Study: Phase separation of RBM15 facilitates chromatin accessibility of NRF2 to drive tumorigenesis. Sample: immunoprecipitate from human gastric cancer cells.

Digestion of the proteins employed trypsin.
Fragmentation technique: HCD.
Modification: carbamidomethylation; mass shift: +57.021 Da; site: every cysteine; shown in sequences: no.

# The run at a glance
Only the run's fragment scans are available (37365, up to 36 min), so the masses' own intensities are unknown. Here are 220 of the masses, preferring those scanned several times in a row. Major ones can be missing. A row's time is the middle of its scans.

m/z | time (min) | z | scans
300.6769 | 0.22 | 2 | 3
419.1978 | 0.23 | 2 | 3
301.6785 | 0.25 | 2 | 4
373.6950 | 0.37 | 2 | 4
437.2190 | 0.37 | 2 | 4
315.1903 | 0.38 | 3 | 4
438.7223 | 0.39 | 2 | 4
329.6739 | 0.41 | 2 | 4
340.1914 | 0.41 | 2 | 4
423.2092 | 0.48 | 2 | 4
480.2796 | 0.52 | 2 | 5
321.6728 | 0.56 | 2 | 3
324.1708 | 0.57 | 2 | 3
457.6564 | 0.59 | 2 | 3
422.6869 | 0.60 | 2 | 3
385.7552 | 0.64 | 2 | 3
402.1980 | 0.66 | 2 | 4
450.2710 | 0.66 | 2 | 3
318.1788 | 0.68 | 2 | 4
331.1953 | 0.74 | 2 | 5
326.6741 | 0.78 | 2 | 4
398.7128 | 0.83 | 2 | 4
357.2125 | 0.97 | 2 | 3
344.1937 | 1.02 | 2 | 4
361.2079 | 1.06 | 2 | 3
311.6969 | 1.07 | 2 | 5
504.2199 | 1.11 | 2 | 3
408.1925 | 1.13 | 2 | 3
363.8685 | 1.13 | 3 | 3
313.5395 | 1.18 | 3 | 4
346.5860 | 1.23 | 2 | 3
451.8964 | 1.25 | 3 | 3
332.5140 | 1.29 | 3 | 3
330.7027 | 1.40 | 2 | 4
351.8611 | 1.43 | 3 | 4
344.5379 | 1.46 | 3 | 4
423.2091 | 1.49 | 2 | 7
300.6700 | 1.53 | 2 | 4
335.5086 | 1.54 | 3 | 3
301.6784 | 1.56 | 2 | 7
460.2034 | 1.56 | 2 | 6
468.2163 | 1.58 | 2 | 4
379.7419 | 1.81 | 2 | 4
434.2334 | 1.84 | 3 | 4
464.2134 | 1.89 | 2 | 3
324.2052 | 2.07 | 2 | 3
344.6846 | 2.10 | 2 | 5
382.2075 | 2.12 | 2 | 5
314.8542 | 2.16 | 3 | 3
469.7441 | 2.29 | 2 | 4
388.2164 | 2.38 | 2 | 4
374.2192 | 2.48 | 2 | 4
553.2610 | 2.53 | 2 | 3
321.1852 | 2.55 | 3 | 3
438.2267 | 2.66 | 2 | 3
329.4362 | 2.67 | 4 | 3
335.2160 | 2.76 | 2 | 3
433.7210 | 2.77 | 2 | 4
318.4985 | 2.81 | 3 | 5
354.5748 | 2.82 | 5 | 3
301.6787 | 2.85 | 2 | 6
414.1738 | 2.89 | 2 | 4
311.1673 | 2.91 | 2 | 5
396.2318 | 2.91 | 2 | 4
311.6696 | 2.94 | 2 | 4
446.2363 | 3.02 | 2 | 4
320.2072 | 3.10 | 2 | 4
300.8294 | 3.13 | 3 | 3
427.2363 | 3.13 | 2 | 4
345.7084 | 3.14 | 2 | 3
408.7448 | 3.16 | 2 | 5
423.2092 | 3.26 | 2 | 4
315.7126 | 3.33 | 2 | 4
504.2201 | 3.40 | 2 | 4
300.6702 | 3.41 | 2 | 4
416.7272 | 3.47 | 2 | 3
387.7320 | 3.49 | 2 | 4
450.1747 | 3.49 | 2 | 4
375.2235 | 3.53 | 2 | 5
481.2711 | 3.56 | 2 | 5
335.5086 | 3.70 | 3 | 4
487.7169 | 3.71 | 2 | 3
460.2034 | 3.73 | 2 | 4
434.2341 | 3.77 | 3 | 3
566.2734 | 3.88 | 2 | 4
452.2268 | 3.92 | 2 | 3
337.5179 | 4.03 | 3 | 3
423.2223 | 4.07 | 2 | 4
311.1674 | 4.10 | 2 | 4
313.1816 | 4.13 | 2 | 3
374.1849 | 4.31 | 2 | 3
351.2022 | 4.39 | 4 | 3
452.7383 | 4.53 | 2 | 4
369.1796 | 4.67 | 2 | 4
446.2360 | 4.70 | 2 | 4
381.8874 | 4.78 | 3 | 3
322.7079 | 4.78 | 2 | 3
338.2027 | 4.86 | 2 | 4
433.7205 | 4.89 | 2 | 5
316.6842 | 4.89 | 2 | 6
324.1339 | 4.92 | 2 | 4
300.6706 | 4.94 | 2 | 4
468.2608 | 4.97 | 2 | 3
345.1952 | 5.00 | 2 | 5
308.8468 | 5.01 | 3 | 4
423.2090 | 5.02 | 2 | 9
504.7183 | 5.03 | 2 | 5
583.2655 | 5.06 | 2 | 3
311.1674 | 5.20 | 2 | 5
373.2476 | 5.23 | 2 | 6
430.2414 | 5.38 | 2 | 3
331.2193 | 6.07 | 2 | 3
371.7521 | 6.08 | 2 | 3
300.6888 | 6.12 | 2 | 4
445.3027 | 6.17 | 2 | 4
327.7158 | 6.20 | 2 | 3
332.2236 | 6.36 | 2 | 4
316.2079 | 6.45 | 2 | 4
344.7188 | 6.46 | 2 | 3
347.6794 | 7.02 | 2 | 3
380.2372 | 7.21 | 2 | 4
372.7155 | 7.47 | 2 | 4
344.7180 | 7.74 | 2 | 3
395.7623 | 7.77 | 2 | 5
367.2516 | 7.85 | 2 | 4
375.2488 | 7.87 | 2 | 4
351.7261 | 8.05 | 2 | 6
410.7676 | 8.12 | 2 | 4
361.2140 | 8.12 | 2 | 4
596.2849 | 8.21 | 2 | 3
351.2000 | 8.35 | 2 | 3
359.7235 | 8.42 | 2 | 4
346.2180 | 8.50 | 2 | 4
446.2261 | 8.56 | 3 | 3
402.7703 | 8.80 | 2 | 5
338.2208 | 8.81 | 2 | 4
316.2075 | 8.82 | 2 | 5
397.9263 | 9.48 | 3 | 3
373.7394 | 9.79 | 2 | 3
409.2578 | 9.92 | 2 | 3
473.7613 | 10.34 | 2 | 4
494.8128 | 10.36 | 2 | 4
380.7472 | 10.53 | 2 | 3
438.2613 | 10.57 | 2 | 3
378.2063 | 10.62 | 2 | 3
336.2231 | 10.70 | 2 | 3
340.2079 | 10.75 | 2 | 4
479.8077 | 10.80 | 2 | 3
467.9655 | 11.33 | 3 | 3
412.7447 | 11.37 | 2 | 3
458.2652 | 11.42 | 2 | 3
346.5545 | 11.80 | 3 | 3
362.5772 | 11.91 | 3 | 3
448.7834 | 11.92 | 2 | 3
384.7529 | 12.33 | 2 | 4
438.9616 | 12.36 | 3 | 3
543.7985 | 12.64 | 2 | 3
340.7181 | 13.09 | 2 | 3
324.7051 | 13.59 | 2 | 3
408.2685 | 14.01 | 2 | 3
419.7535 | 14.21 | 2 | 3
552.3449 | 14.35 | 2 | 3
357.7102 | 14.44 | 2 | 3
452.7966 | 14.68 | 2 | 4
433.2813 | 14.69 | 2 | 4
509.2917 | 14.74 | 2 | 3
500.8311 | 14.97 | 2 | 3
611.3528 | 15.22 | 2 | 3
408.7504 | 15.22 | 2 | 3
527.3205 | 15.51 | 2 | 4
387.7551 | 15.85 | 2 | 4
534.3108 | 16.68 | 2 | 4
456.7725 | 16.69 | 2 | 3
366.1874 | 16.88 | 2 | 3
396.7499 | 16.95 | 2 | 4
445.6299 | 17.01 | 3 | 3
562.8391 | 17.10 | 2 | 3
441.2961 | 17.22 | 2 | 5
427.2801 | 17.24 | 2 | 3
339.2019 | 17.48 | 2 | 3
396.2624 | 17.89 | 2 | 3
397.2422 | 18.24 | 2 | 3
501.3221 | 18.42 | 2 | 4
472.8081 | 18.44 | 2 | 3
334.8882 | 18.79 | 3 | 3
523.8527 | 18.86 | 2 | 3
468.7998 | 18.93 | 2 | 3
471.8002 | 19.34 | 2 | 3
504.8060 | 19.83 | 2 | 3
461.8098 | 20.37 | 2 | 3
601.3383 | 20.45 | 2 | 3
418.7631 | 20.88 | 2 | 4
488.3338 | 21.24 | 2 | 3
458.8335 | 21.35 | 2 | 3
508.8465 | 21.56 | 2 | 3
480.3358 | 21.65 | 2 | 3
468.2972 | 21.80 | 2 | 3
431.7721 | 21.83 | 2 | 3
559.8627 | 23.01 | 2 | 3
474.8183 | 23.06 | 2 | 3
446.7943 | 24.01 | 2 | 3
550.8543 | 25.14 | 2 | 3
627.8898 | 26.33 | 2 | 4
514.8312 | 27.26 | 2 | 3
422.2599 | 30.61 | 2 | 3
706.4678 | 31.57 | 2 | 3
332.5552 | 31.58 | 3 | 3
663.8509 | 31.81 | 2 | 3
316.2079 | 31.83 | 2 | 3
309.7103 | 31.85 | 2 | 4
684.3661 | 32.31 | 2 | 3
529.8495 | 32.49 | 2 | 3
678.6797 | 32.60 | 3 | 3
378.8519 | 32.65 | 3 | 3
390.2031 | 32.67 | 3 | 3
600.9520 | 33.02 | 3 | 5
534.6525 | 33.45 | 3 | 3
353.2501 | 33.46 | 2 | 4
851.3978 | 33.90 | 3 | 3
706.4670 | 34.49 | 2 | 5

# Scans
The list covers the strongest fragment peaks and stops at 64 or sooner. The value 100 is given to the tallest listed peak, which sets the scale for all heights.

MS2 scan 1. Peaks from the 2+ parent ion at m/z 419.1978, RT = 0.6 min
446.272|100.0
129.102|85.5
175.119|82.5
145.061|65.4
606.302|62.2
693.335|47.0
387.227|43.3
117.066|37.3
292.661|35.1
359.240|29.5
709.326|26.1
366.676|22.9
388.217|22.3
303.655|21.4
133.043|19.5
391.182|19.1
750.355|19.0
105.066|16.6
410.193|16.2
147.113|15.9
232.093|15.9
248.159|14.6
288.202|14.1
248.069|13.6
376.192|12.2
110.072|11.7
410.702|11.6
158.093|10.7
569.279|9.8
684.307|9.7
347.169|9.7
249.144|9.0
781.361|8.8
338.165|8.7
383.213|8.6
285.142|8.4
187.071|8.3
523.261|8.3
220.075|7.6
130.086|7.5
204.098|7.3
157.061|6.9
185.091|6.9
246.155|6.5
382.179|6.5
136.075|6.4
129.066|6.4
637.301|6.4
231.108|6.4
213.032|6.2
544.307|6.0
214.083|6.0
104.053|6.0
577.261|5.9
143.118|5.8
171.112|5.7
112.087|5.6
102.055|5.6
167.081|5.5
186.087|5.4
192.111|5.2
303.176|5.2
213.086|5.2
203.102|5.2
Fragment ions:
y1 175.119
y2 288.202
y3 359.240
y4 446.272
y5 606.302
y5^2 303.655
y6 693.335
y6^2 347.169
y7 750.355
b2 145.061
b3 232.093
y1-NH3 158.093
y6-H2O^2 338.165
y7-H2O^2 366.676
b3-H2O 214.083
a2 117.066
a3 204.098
prec-H2O^2 410.193
internal-SC-CO 220.075
internal-SC 248.069
imm(R-NH3) 112.087
imm(C(cam)) 133.043
ID: SGSCSAIR
Reliability: firm

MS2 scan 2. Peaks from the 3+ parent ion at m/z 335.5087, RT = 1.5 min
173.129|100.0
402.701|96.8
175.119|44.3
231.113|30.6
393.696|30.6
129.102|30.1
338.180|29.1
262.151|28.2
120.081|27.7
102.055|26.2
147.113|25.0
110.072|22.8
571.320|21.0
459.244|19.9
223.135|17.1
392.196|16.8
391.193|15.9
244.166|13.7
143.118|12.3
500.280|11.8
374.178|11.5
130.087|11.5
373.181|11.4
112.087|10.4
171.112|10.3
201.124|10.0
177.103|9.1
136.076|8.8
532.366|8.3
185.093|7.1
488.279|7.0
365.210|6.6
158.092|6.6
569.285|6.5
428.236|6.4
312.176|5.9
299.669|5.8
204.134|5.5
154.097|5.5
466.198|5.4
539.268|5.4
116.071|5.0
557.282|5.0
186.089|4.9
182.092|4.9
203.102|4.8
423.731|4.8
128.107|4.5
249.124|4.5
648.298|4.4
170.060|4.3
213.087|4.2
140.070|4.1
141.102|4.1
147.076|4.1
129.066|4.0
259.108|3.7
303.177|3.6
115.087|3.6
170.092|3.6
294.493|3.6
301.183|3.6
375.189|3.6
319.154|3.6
Fragment ions:
y1 175.119
y3^2 223.135
y5^2 338.180
y6^2 402.701
y7^2 459.244
b2 201.124
y1-NH3 158.092
y3-NH3 428.236
y4-NH3 557.282
y6-H2O^2 393.696
a2 173.129
imm(E) 102.055
imm(R-NH3) 112.087
ID: SLETENRR
Reliability: firm

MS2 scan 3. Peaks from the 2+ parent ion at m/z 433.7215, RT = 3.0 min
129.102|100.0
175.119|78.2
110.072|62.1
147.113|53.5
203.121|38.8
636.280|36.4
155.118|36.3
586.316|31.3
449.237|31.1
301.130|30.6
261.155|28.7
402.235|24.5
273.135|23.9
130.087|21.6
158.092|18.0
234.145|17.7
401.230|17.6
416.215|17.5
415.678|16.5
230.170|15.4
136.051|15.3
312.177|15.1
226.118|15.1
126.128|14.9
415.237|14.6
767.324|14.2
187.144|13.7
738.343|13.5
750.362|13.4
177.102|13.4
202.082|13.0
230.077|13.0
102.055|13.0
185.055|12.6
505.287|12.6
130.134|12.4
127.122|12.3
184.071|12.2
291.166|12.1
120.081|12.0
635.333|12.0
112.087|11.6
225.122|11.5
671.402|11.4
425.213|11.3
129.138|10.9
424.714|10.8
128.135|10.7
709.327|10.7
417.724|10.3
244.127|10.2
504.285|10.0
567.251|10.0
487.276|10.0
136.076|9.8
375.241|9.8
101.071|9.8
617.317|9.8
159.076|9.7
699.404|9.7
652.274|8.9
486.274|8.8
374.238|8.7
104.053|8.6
Fragment ions:
y1 175.119
y6 738.343
b4 416.215
b5^2 273.135
y1-NH3 158.092
prec-H2O^2 424.714
prec-NH3^2 425.213
imm(E) 102.055
imm(R-NH3) 112.087
imm(F) 120.081
ID: KSEAEFR
Reliability: good

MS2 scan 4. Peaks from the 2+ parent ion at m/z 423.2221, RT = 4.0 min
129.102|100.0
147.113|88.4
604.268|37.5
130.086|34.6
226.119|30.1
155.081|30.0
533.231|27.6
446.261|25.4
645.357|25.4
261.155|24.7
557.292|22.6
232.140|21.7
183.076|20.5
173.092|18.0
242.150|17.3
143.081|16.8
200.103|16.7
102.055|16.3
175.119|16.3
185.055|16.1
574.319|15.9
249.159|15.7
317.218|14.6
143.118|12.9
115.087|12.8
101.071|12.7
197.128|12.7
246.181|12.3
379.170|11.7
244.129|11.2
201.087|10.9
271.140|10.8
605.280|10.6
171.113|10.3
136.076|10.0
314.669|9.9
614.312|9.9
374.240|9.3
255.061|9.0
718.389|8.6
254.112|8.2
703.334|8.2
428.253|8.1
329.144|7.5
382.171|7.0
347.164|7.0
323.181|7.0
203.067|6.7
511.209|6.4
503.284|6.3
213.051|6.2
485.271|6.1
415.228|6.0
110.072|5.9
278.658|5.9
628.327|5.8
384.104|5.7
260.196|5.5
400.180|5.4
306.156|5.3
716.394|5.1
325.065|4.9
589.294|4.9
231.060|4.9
Fragment ions:
y1 147.113
y2 246.181
y3 317.218
y4 446.261
y5 574.319
y6 645.357
y6^2 323.181
y7 716.394
b2 201.087
b4 400.180
y1-H2O 129.102
y1-NH3 130.086
y4-H2O 428.253
y5-NH3 557.292
y5-H2O^2 278.658
y6-NH3 628.327
y6-NH3^2 314.669
b2-H2O 183.076
b3-H2O 254.112
b4-H2O 382.171
a1 102.055
a2 173.092
a3 244.129
internal-AAQ 271.140
internal-AQE 329.144
imm(Q) 101.071
ID: EAAQEAVK
Reliability: firm
Likely co-fragmented peptide: AAVAGEDGR (2+, m/z 423.21): b2 143.081, y1 175.119, y2 232.140, b3 242.150, y3 347.164, y5 533.231, y6 604.268, y7 703.334

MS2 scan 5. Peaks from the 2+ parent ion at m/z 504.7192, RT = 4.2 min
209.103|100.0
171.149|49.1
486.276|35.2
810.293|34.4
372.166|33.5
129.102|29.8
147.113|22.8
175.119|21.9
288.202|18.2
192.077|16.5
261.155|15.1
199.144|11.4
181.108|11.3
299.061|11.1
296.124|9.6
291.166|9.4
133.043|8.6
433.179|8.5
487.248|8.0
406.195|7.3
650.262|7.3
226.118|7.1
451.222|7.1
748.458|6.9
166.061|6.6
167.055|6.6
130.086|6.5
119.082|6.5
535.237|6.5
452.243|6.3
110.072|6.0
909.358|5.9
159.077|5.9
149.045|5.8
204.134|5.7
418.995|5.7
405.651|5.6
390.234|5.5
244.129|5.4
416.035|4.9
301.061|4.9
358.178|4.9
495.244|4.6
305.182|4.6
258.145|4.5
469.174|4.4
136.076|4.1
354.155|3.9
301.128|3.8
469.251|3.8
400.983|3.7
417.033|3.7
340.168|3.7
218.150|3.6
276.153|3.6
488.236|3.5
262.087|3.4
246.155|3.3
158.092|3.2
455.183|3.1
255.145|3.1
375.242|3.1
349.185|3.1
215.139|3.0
Fragment ions:
y1 147.113
y3 291.166
y4 406.195
y5 535.237
y6 650.262
y7 810.293
y7^2 405.651
y8 909.358
y8^2 455.183
b2 199.144
y1-H2O 129.102
y1-NH3 130.086
a2 171.149
imm(C(cam)) 133.043
ID: VVCDEN(+0.98)GSK
Reliability: firm

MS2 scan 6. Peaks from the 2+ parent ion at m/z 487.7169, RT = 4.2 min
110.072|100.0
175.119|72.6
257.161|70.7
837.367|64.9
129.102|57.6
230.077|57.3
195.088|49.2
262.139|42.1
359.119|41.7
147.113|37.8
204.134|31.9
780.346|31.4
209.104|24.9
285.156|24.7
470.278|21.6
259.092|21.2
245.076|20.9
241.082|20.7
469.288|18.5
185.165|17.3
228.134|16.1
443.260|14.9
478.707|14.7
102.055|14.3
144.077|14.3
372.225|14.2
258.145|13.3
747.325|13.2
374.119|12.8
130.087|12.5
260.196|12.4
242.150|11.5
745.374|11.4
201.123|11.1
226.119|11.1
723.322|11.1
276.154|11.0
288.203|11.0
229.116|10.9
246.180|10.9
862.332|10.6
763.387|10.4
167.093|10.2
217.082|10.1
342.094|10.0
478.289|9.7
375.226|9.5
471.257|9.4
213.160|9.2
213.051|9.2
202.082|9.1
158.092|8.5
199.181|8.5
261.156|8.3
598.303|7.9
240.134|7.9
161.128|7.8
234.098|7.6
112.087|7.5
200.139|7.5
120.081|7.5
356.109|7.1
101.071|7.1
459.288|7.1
Fragment ions:
y1 175.119
y5 723.322
y6 780.346
y7 837.367
b2 195.088
y1-NH3 158.092
b3-H2O 234.098
a2 167.093
prec-H2O^2 478.707
imm(Q) 101.071
imm(H) 110.072
imm(R-NH3) 112.087
ID: HGGPQYCR
Reliability: firm

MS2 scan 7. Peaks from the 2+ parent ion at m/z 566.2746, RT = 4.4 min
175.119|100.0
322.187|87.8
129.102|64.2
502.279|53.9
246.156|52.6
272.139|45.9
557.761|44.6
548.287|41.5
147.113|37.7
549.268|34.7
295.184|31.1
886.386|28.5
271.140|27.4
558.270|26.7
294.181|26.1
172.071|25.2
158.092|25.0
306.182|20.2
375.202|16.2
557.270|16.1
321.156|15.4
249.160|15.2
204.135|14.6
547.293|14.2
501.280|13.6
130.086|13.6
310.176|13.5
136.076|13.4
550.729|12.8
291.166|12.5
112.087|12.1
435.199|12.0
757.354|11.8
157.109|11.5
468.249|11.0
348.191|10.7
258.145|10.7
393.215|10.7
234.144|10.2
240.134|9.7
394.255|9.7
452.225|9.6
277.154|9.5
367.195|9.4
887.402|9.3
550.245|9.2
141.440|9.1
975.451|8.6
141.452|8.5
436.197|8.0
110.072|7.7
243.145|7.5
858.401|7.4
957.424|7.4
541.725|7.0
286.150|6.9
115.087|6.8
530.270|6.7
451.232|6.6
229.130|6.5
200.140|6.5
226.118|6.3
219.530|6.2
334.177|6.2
Fragment ions:
y1 175.119
y2 246.156
y3 375.202
y9 975.451
b5 557.270
b7 757.354
b8 886.386
b9 957.424
y1-H2O 157.109
y1-NH3 158.092
y2-NH3 229.130
a8 858.401
prec-NH3^2 557.761
imm(R-NH3) 112.087
ID: RAAEEAEEAR
Reliability: firm

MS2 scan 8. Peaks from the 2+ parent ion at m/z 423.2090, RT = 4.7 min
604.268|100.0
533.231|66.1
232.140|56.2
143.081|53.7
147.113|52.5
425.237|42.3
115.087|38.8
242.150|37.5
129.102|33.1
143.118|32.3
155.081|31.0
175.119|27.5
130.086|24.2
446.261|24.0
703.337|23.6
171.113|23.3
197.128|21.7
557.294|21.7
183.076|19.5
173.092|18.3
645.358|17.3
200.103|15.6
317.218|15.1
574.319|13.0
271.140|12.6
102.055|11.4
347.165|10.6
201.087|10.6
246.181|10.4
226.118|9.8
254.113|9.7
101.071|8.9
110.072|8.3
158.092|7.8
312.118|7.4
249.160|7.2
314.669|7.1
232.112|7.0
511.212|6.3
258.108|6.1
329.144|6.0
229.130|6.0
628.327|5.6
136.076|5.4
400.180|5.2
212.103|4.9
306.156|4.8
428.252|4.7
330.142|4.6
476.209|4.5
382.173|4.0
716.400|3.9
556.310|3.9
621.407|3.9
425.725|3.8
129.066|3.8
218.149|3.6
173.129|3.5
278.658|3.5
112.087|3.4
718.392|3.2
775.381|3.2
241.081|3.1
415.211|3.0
Fragment ions:
y1 175.119
y2 232.140
y3 347.165
y4 476.209
y5 533.231
y6 604.268
y7 703.337
b2 143.081
b3 242.150
y1-NH3 158.092
y3-NH3 330.142
a2 115.087
internal-AG-CO 101.071
internal-AG 129.066
internal-AV-CO 143.118
internal-AV 171.113
internal-AGE 258.108
imm(E) 102.055
imm(R-NH3) 112.087
ID: AAVAGEDGR
Reliability: firm

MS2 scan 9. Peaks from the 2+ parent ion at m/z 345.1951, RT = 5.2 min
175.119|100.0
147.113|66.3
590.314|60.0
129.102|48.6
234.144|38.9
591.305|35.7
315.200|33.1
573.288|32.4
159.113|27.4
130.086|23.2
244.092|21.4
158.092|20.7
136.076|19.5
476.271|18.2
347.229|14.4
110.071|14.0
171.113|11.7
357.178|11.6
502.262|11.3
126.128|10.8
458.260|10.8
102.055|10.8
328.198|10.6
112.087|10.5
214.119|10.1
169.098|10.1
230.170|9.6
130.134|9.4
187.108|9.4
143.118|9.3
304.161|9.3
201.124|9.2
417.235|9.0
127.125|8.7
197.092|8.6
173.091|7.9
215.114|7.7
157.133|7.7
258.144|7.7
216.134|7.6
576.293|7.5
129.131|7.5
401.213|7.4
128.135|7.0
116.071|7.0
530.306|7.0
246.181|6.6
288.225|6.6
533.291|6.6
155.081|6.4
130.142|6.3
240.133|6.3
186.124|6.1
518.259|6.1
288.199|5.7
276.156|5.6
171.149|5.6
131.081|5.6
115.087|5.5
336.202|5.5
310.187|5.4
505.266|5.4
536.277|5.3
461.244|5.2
Fragment ions:
y1 147.113
y2 246.181
y5 505.266
y6 576.293
b4 357.178
y1-H2O 129.102
y1-NH3 130.086
y3-H2O 315.200
y4-NH3^2 187.108
a2 157.133
ID: IADGSVK
Reliability: good

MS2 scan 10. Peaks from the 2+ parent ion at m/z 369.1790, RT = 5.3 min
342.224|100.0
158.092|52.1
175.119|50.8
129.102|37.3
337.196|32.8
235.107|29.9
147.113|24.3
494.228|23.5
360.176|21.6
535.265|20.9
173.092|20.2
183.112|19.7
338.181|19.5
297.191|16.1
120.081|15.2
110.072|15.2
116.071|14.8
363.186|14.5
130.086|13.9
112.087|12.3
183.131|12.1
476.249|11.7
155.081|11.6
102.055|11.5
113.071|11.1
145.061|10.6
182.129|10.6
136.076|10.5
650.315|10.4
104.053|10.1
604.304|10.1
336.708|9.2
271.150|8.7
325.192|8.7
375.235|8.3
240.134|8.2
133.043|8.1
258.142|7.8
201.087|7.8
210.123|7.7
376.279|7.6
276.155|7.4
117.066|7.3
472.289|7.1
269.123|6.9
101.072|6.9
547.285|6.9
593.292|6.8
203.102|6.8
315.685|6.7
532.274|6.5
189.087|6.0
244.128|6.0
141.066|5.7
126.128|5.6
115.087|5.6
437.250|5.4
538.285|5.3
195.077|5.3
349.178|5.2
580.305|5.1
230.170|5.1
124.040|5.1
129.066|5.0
Fragment ions:
y1 147.113
y2 276.155
y3 363.186
y4 494.228
y5 593.292
y6 650.315
b2 145.061
b3 244.128
y1-H2O 129.102
y1-NH3 130.086
y2-H2O 258.142
a2 117.066
prec-H2O^2 360.176
imm(E) 102.055
imm(M) 104.053
ID: SGVMSEK
Reliability: firm

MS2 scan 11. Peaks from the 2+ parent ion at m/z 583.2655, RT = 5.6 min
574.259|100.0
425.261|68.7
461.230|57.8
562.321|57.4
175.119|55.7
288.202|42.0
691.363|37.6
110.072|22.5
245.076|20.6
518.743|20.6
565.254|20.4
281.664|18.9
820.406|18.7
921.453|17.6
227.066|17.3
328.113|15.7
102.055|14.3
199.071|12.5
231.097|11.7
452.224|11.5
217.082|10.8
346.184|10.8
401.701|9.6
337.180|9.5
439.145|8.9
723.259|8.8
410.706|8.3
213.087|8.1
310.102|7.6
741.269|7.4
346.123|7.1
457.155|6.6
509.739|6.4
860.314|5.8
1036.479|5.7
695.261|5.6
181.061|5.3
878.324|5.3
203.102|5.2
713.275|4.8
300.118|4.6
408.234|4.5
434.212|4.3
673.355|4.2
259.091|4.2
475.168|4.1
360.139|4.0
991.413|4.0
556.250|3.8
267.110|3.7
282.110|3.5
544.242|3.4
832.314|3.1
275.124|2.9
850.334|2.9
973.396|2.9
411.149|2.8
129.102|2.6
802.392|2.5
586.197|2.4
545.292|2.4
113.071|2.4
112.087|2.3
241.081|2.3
Fragment ions:
y1 175.119
y2 288.202
y3 425.261
y4 562.321
y4^2 281.664
y5 691.363
y5^2 346.184
y6 820.406
y6^2 410.706
y7 921.453
y7^2 461.230
y8 1036.479
y8^2 518.743
b2 245.076
b3 346.123
b4 475.168
b6 741.269
b7 878.324
b8 991.413
y3-NH3 408.234
y4-NH3 545.292
y5-H2O 673.355
y5-H2O^2 337.180
y6-H2O 802.392
y6-H2O^2 401.701
y7-H2O^2 452.224
y8-H2O^2 509.739
b2-H2O 227.066
b3-H2O 328.113
b4-H2O 457.155
b5-H2O 586.197
b6-H2O 723.259
b7-H2O 860.314
b8-H2O 973.396
a1 102.055
a2 217.082
a6 713.275
a7 850.334
prec-H2O^2 574.259
internal-TE-CO 203.102
internal-TE-H2O 213.087
internal-TE 231.097
internal-EE-H2O 241.081
internal-EE 259.091
internal-EH 267.110
internal-HH 275.124
internal-TEE 360.139
imm(H) 110.072
imm(R-NH3) 112.087
ID: EDTEEHHLR
Reliability: firm

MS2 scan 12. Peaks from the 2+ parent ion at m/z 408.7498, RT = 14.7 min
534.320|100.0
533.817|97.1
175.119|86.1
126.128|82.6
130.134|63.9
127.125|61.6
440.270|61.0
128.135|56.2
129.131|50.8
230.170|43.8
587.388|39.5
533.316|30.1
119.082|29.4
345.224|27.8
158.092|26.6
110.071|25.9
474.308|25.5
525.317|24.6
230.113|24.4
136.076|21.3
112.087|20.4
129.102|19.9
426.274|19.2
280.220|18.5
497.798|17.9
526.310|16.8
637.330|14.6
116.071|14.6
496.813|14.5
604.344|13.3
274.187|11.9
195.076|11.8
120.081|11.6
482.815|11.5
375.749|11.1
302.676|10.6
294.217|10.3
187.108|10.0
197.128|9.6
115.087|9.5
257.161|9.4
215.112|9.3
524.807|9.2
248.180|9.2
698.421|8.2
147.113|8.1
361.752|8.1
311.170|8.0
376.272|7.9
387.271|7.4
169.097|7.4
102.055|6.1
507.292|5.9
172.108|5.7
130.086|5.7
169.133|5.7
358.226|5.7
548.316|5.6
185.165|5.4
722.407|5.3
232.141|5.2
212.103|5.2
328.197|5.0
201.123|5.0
Fragment ions:
y1 175.119
y2 274.187
y3 387.271
y4 474.308
y5 587.388
y6^2 358.226
b2 230.113
y1-NH3 158.092
y2-NH3 257.161
y6-NH3 698.421
b2-H2O 212.103
imm(R-NH3) 112.087
ID: TQISLVR
Reliability: firm

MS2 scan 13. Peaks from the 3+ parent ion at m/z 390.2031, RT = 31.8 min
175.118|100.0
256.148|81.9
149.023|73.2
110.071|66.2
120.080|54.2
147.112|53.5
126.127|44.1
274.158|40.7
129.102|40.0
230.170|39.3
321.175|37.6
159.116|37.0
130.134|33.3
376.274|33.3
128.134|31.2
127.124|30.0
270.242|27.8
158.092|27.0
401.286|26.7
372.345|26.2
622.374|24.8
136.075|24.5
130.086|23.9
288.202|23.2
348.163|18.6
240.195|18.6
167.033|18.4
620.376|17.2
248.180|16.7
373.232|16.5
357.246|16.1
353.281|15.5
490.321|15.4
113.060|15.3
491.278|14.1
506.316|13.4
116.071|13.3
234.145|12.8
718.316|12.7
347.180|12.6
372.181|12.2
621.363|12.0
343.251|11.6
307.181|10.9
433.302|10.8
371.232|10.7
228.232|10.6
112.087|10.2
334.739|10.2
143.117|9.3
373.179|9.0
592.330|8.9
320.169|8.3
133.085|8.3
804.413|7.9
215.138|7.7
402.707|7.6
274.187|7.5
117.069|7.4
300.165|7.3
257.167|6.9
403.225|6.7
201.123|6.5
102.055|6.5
Fragment ions:
y1 147.112
y2 234.145
y3 321.175
y5 491.278
y6 592.330
y8 804.413
y8^2 402.707
y1-H2O 129.102
y1-NH3 130.086
b3-H2O 347.180
b3-NH3 348.163
b7-NH3 718.316
imm(H) 110.071
ID: QVHPDTGISSK
Reliability: firm

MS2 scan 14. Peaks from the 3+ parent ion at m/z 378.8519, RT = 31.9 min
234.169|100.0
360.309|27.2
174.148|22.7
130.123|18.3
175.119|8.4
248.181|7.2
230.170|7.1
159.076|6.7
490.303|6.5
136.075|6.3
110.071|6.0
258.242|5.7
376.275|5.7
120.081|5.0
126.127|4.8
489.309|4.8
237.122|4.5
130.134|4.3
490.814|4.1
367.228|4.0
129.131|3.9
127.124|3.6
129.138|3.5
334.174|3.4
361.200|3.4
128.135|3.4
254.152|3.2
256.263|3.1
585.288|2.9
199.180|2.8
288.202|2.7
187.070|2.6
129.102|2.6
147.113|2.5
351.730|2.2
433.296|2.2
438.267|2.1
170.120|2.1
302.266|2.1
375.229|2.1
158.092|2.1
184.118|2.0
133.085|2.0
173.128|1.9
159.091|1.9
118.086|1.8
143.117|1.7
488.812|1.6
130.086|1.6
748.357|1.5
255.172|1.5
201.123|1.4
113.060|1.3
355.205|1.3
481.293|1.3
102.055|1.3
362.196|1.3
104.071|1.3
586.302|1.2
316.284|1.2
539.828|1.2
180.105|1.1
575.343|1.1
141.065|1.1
Fragment ions:
y1 147.113
y3 355.205
y5 585.288
y6 748.357
b2 187.070
y1-H2O 129.102
y1-NH3 130.086
y2-NH3 201.123
a2 159.076
imm(E) 102.055
imm(H) 110.071
imm(Y) 136.075
ID: DAVTYTEHAK
Reliability: good

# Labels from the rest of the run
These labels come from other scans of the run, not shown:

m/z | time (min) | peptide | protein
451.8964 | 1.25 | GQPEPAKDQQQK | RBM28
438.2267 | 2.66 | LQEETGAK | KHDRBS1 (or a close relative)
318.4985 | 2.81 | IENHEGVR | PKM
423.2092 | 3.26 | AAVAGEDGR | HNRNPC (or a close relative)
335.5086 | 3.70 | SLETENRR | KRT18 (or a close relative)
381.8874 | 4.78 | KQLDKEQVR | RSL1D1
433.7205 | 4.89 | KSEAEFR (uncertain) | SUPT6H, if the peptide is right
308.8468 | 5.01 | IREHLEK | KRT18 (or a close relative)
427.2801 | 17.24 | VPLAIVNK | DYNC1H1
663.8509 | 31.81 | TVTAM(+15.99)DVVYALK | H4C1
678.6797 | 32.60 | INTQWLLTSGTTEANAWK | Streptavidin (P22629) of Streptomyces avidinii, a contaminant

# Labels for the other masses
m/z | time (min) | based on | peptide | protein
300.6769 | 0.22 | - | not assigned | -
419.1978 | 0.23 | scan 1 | SGSCSAIR | RSL1D1
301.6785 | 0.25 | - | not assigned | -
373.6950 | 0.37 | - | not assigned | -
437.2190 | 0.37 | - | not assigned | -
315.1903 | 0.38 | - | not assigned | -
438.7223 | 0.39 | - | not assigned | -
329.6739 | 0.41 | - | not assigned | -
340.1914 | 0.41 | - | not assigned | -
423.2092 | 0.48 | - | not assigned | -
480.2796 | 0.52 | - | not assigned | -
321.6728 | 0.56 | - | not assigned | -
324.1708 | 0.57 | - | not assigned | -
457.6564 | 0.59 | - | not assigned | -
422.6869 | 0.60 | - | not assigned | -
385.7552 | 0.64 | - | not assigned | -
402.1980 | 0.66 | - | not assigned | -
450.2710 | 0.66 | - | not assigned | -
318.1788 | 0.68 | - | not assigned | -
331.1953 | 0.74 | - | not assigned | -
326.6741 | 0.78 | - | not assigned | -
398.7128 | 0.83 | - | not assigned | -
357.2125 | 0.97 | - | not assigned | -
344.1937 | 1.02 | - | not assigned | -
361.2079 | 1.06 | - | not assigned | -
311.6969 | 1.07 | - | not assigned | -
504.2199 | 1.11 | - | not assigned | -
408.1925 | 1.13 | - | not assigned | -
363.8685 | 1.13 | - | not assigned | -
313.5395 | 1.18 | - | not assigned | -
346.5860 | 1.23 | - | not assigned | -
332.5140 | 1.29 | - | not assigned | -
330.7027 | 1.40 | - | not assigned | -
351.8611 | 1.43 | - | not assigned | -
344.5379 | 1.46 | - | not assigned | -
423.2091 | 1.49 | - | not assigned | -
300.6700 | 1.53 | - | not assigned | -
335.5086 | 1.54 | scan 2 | SLETENRR | KRT18 (or a close relative)
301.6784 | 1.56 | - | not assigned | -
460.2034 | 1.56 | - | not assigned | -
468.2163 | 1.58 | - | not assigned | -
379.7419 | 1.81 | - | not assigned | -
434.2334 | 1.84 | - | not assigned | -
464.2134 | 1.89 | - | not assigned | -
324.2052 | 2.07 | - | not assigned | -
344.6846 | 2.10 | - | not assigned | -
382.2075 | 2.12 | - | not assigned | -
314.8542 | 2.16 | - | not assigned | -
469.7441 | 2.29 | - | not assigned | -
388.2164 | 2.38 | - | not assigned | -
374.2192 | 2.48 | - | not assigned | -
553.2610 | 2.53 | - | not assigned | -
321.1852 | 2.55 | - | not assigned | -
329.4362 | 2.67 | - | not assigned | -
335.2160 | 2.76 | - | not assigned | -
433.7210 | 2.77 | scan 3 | KSEAEFR | SUPT6H
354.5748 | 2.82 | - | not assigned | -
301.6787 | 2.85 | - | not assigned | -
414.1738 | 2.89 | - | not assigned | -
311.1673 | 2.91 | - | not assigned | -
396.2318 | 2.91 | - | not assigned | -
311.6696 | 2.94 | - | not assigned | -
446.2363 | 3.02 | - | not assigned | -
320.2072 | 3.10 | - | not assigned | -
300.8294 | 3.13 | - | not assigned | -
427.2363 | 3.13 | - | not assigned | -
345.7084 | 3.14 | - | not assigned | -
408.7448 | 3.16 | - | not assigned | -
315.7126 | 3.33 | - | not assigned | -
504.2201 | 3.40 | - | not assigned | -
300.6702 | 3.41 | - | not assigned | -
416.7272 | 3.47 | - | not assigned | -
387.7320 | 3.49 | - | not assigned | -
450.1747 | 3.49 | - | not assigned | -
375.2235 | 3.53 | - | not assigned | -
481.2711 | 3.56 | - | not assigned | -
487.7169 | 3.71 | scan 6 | HGGPQYCR | PTGES
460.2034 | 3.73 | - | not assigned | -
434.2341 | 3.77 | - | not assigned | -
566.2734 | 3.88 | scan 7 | RAAEEAEEAR | PLEC
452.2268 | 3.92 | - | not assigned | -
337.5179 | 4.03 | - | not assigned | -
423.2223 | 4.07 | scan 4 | EAAQEAVK | HNRNPR (or a close relative)
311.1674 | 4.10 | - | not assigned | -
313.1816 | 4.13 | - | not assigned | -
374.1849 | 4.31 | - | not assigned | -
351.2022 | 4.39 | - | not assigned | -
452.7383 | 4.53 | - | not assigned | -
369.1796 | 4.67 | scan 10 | SGVMSEK | DKC1
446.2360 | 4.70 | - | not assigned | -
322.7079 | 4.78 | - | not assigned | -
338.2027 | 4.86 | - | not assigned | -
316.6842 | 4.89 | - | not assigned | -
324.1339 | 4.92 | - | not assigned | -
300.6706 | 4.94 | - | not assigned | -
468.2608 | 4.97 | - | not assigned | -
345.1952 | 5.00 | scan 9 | IADGSVK | AKR1C3 (or a close relative)
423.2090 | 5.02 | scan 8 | AAVAGEDGR | HNRNPC (or a close relative)
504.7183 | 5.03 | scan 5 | VVCDEN(+0.98)GSK | PABPC1 (or a close relative)
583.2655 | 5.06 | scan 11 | EDTEEHHLR | HNRNPA1 (or a close relative)
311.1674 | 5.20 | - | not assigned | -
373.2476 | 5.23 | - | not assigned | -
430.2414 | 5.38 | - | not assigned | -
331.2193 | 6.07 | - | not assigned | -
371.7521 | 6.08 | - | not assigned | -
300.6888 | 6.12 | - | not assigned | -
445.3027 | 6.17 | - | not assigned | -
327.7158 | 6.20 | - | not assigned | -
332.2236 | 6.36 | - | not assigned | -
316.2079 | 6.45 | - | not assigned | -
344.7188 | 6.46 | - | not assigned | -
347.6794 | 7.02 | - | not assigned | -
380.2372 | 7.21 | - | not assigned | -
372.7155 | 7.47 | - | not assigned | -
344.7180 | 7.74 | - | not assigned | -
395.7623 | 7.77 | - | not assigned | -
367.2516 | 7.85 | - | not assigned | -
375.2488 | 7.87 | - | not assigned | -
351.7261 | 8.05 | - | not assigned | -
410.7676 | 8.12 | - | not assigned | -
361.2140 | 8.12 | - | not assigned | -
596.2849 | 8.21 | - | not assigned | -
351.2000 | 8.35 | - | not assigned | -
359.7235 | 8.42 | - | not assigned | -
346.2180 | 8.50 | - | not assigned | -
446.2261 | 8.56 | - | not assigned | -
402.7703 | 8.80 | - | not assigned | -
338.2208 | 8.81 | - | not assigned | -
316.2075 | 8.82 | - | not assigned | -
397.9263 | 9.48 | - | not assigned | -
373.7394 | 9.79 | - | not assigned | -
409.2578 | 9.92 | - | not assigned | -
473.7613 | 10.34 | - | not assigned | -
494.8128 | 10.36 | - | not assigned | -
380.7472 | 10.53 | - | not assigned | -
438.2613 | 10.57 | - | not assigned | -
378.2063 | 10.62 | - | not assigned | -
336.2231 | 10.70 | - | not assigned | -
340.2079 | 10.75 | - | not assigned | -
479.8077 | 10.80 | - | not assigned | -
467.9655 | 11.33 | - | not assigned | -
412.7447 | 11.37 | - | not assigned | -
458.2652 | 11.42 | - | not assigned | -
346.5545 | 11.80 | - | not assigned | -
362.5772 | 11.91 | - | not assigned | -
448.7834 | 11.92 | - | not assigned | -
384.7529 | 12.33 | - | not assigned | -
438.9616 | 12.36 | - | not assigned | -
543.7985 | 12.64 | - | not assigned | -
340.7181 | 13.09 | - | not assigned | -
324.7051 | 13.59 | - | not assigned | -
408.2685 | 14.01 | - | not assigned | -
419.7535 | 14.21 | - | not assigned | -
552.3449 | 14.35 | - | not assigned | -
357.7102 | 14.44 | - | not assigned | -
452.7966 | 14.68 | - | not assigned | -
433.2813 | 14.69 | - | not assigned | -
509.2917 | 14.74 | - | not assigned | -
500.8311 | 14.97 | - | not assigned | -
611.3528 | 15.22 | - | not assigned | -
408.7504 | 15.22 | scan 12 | TQISLVR | POLR2B
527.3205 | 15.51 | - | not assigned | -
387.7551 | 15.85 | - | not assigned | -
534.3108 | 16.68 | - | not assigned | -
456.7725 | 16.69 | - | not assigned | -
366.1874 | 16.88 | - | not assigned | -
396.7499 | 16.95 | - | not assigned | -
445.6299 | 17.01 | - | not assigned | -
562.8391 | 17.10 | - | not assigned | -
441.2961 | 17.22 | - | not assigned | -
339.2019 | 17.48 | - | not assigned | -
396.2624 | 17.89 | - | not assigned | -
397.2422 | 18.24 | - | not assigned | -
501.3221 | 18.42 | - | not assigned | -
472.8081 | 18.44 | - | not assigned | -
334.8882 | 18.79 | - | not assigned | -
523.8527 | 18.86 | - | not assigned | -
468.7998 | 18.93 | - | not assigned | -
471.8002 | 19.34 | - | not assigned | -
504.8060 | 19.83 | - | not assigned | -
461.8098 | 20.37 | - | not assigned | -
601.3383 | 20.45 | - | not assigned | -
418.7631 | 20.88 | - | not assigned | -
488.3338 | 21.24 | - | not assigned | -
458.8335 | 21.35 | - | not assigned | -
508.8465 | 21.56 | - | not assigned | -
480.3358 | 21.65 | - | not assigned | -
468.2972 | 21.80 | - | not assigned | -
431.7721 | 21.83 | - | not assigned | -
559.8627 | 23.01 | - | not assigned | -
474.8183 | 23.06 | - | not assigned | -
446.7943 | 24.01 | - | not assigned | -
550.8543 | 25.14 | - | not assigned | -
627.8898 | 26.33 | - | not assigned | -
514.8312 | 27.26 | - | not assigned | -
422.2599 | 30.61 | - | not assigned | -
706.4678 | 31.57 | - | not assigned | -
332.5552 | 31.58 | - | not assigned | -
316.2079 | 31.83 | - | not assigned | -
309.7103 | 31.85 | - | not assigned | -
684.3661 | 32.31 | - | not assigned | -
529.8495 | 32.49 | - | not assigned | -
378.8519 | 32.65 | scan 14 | DAVTYTEHAK | H4C1
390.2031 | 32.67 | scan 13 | QVHPDTGISSK | H2BC12 (or a close relative)
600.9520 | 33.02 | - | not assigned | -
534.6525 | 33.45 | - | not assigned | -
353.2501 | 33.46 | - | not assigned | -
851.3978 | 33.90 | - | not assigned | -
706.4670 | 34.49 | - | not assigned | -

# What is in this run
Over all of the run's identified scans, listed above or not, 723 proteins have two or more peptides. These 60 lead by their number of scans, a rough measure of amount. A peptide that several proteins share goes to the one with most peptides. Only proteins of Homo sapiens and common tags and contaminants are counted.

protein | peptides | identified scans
Plectin (PLEC, Q15149) | 181 | 216
Histone H4 (H4C1, P62805) | 17 | 102
Keratin, type II cytoskeletal 8 (KRT8, P05787) | 40 | 83
Keratin, type I cytoskeletal 18 (KRT18, P05783) | 30 | 80
Filamin-A (FLNA, P21333) | 58 | 70
Heterogeneous nuclear ribonucleoprotein M (HNRNPM, P52272) | 28 | 69
Myosin-9 (MYH9, P35579) | 45 | 64
Prelamin-A/C (LMNA, P02545) | 45 | 62
Ribosomal L1 domain-containing protein 1 (RSL1D1, O76021) | 23 | 61
Filamin-B (FLNB, O75369) | 49 | 56
Vimentin (VIM, P08670) | 34 | 56
Actin, cytoplasmic 2 (ACTG1, P63261) (or a close relative) | 27 | 56
Nucleolar RNA helicase 2 (DDX21, Q9NR30) | 33 | 54
ATP-dependent RNA helicase A (DHX9, Q08211) | 38 | 52
Histone H2A.J (H2AJ, Q9BTM1) (or a close relative) | 9 | 51
Heterogeneous nuclear ribonucleoprotein A1 (HNRNPA1, P09651) | 23 | 47
Keratin, type II cytoskeletal 1 (KRT1, P04264), a common contaminant | 25 | 46
Histone H2B type 1-K (H2BC12, O60814) (or a close relative) | 17 | 46
Heterogeneous nuclear ribonucleoprotein U (HNRNPU, Q00839) | 28 | 45
Heterogeneous nuclear ribonucleoproteins C1/C2 (HNRNPC, P07910) | 17 | 45
Pyruvate kinase PKM (PKM, P14618) | 24 | 44
Streptavidin (P22629, Streptomyces avidinii), a common contaminant | 11 | 44
Histone H3.1 (H3C1, P68431) | 13 | 42
Nuclear mitotic apparatus protein 1 (NUMA1, Q14980) | 37 | 41
Alpha-actinin-4 (ACTN4, O43707) | 31 | 41
Pre-mRNA-processing-splicing factor 8 (PRPF8, Q6P2Q9) | 32 | 40
Spectrin beta chain, non-erythrocytic 1 (SPTBN1, Q01082) | 35 | 39
Albumin (ALB, P02769, Bos taurus), a common contaminant | 31 | 38
Keratin, type II cytoskeletal 7 (KRT7, P08729) | 28 | 38
Matrin-3 (MATR3, P43243) | 25 | 38
Proliferation marker protein Ki-67 (MKI67, P46013) | 31 | 37
DNA topoisomerase 2-alpha (TOP2A, P11388) | 34 | 36
Heat shock protein HSP 90-beta (HSP90AB1, P08238) | 29 | 36
Heterogeneous nuclear ribonucleoprotein R (HNRNPR, O43390) | 18 | 36
Clathrin heavy chain 1 (CLTC, Q00610) | 32 | 35
Elongation factor 2 (EEF2, P13639) | 29 | 35
Spectrin alpha chain, non-erythrocytic 1 (SPTAN1, Q13813) | 31 | 33
Probable ATP-dependent RNA helicase DDX5 (DDX5, P17844) | 27 | 33
Keratin, type I cytoskeletal 17 (KRT17, Q04695), a common contaminant | 25 | 33
Carbamoyl-phosphate synthase [ammonia], mitochondrial (CPS1, P31327) | 28 | 32
Large ribosomal subunit protein eL13 (RPL13, P26373) | 9 | 32
Epiplakin (EPPK1, P58107) | 29 | 31
Double-stranded RNA-specific adenosine deaminase (ADAR, P55265) | 23 | 31
Interleukin enhancer-binding factor 3 (ILF3, Q12906) | 20 | 30
Heterogeneous nuclear ribonucleoproteins A2/B1 (HNRNPA2B1, P22626) | 16 | 30
DNA-dependent protein kinase catalytic subunit (PRKDC, P78527) | 29 | 29
Tubulin beta chain (TUBB, P07437) | 17 | 29
Lamin-B1 (LMNB1, P20700) | 25 | 28
Large ribosomal subunit protein uL4 (RPL4, P36578) | 16 | 28
SWI/SNF-related matrix-associated actin-dependent regulator of chromatin subfamily A member 5 (SMARCA5, O60264) | 24 | 27
Poly [ADP-ribose] polymerase 1 (PARP1, P09874) | 23 | 27
Polyadenylate-binding protein 1 (PABPC1, P11940) | 19 | 27
Alpha-actinin-1 (ACTN1, P12814) | 19 | 27
Ras GTPase-activating-like protein IQGAP1 (IQGAP1, P46940) | 24 | 25
Phosphoglycerate kinase 1 (PGK1, P00558) | 20 | 25
Fructose-bisphosphate aldolase A (ALDOA, P04075) | 18 | 25
LIM domain only protein 7 (LMO7, Q8WWI1) | 22 | 24
U5 small nuclear ribonucleoprotein 200 kDa helicase (SNRNP200, O75643) | 23 | 23
Fascin (FSCN1, Q16658) | 15 | 23
Keratin, type I cytoskeletal 10 (KRT10, P13645), a common contaminant | 15 | 23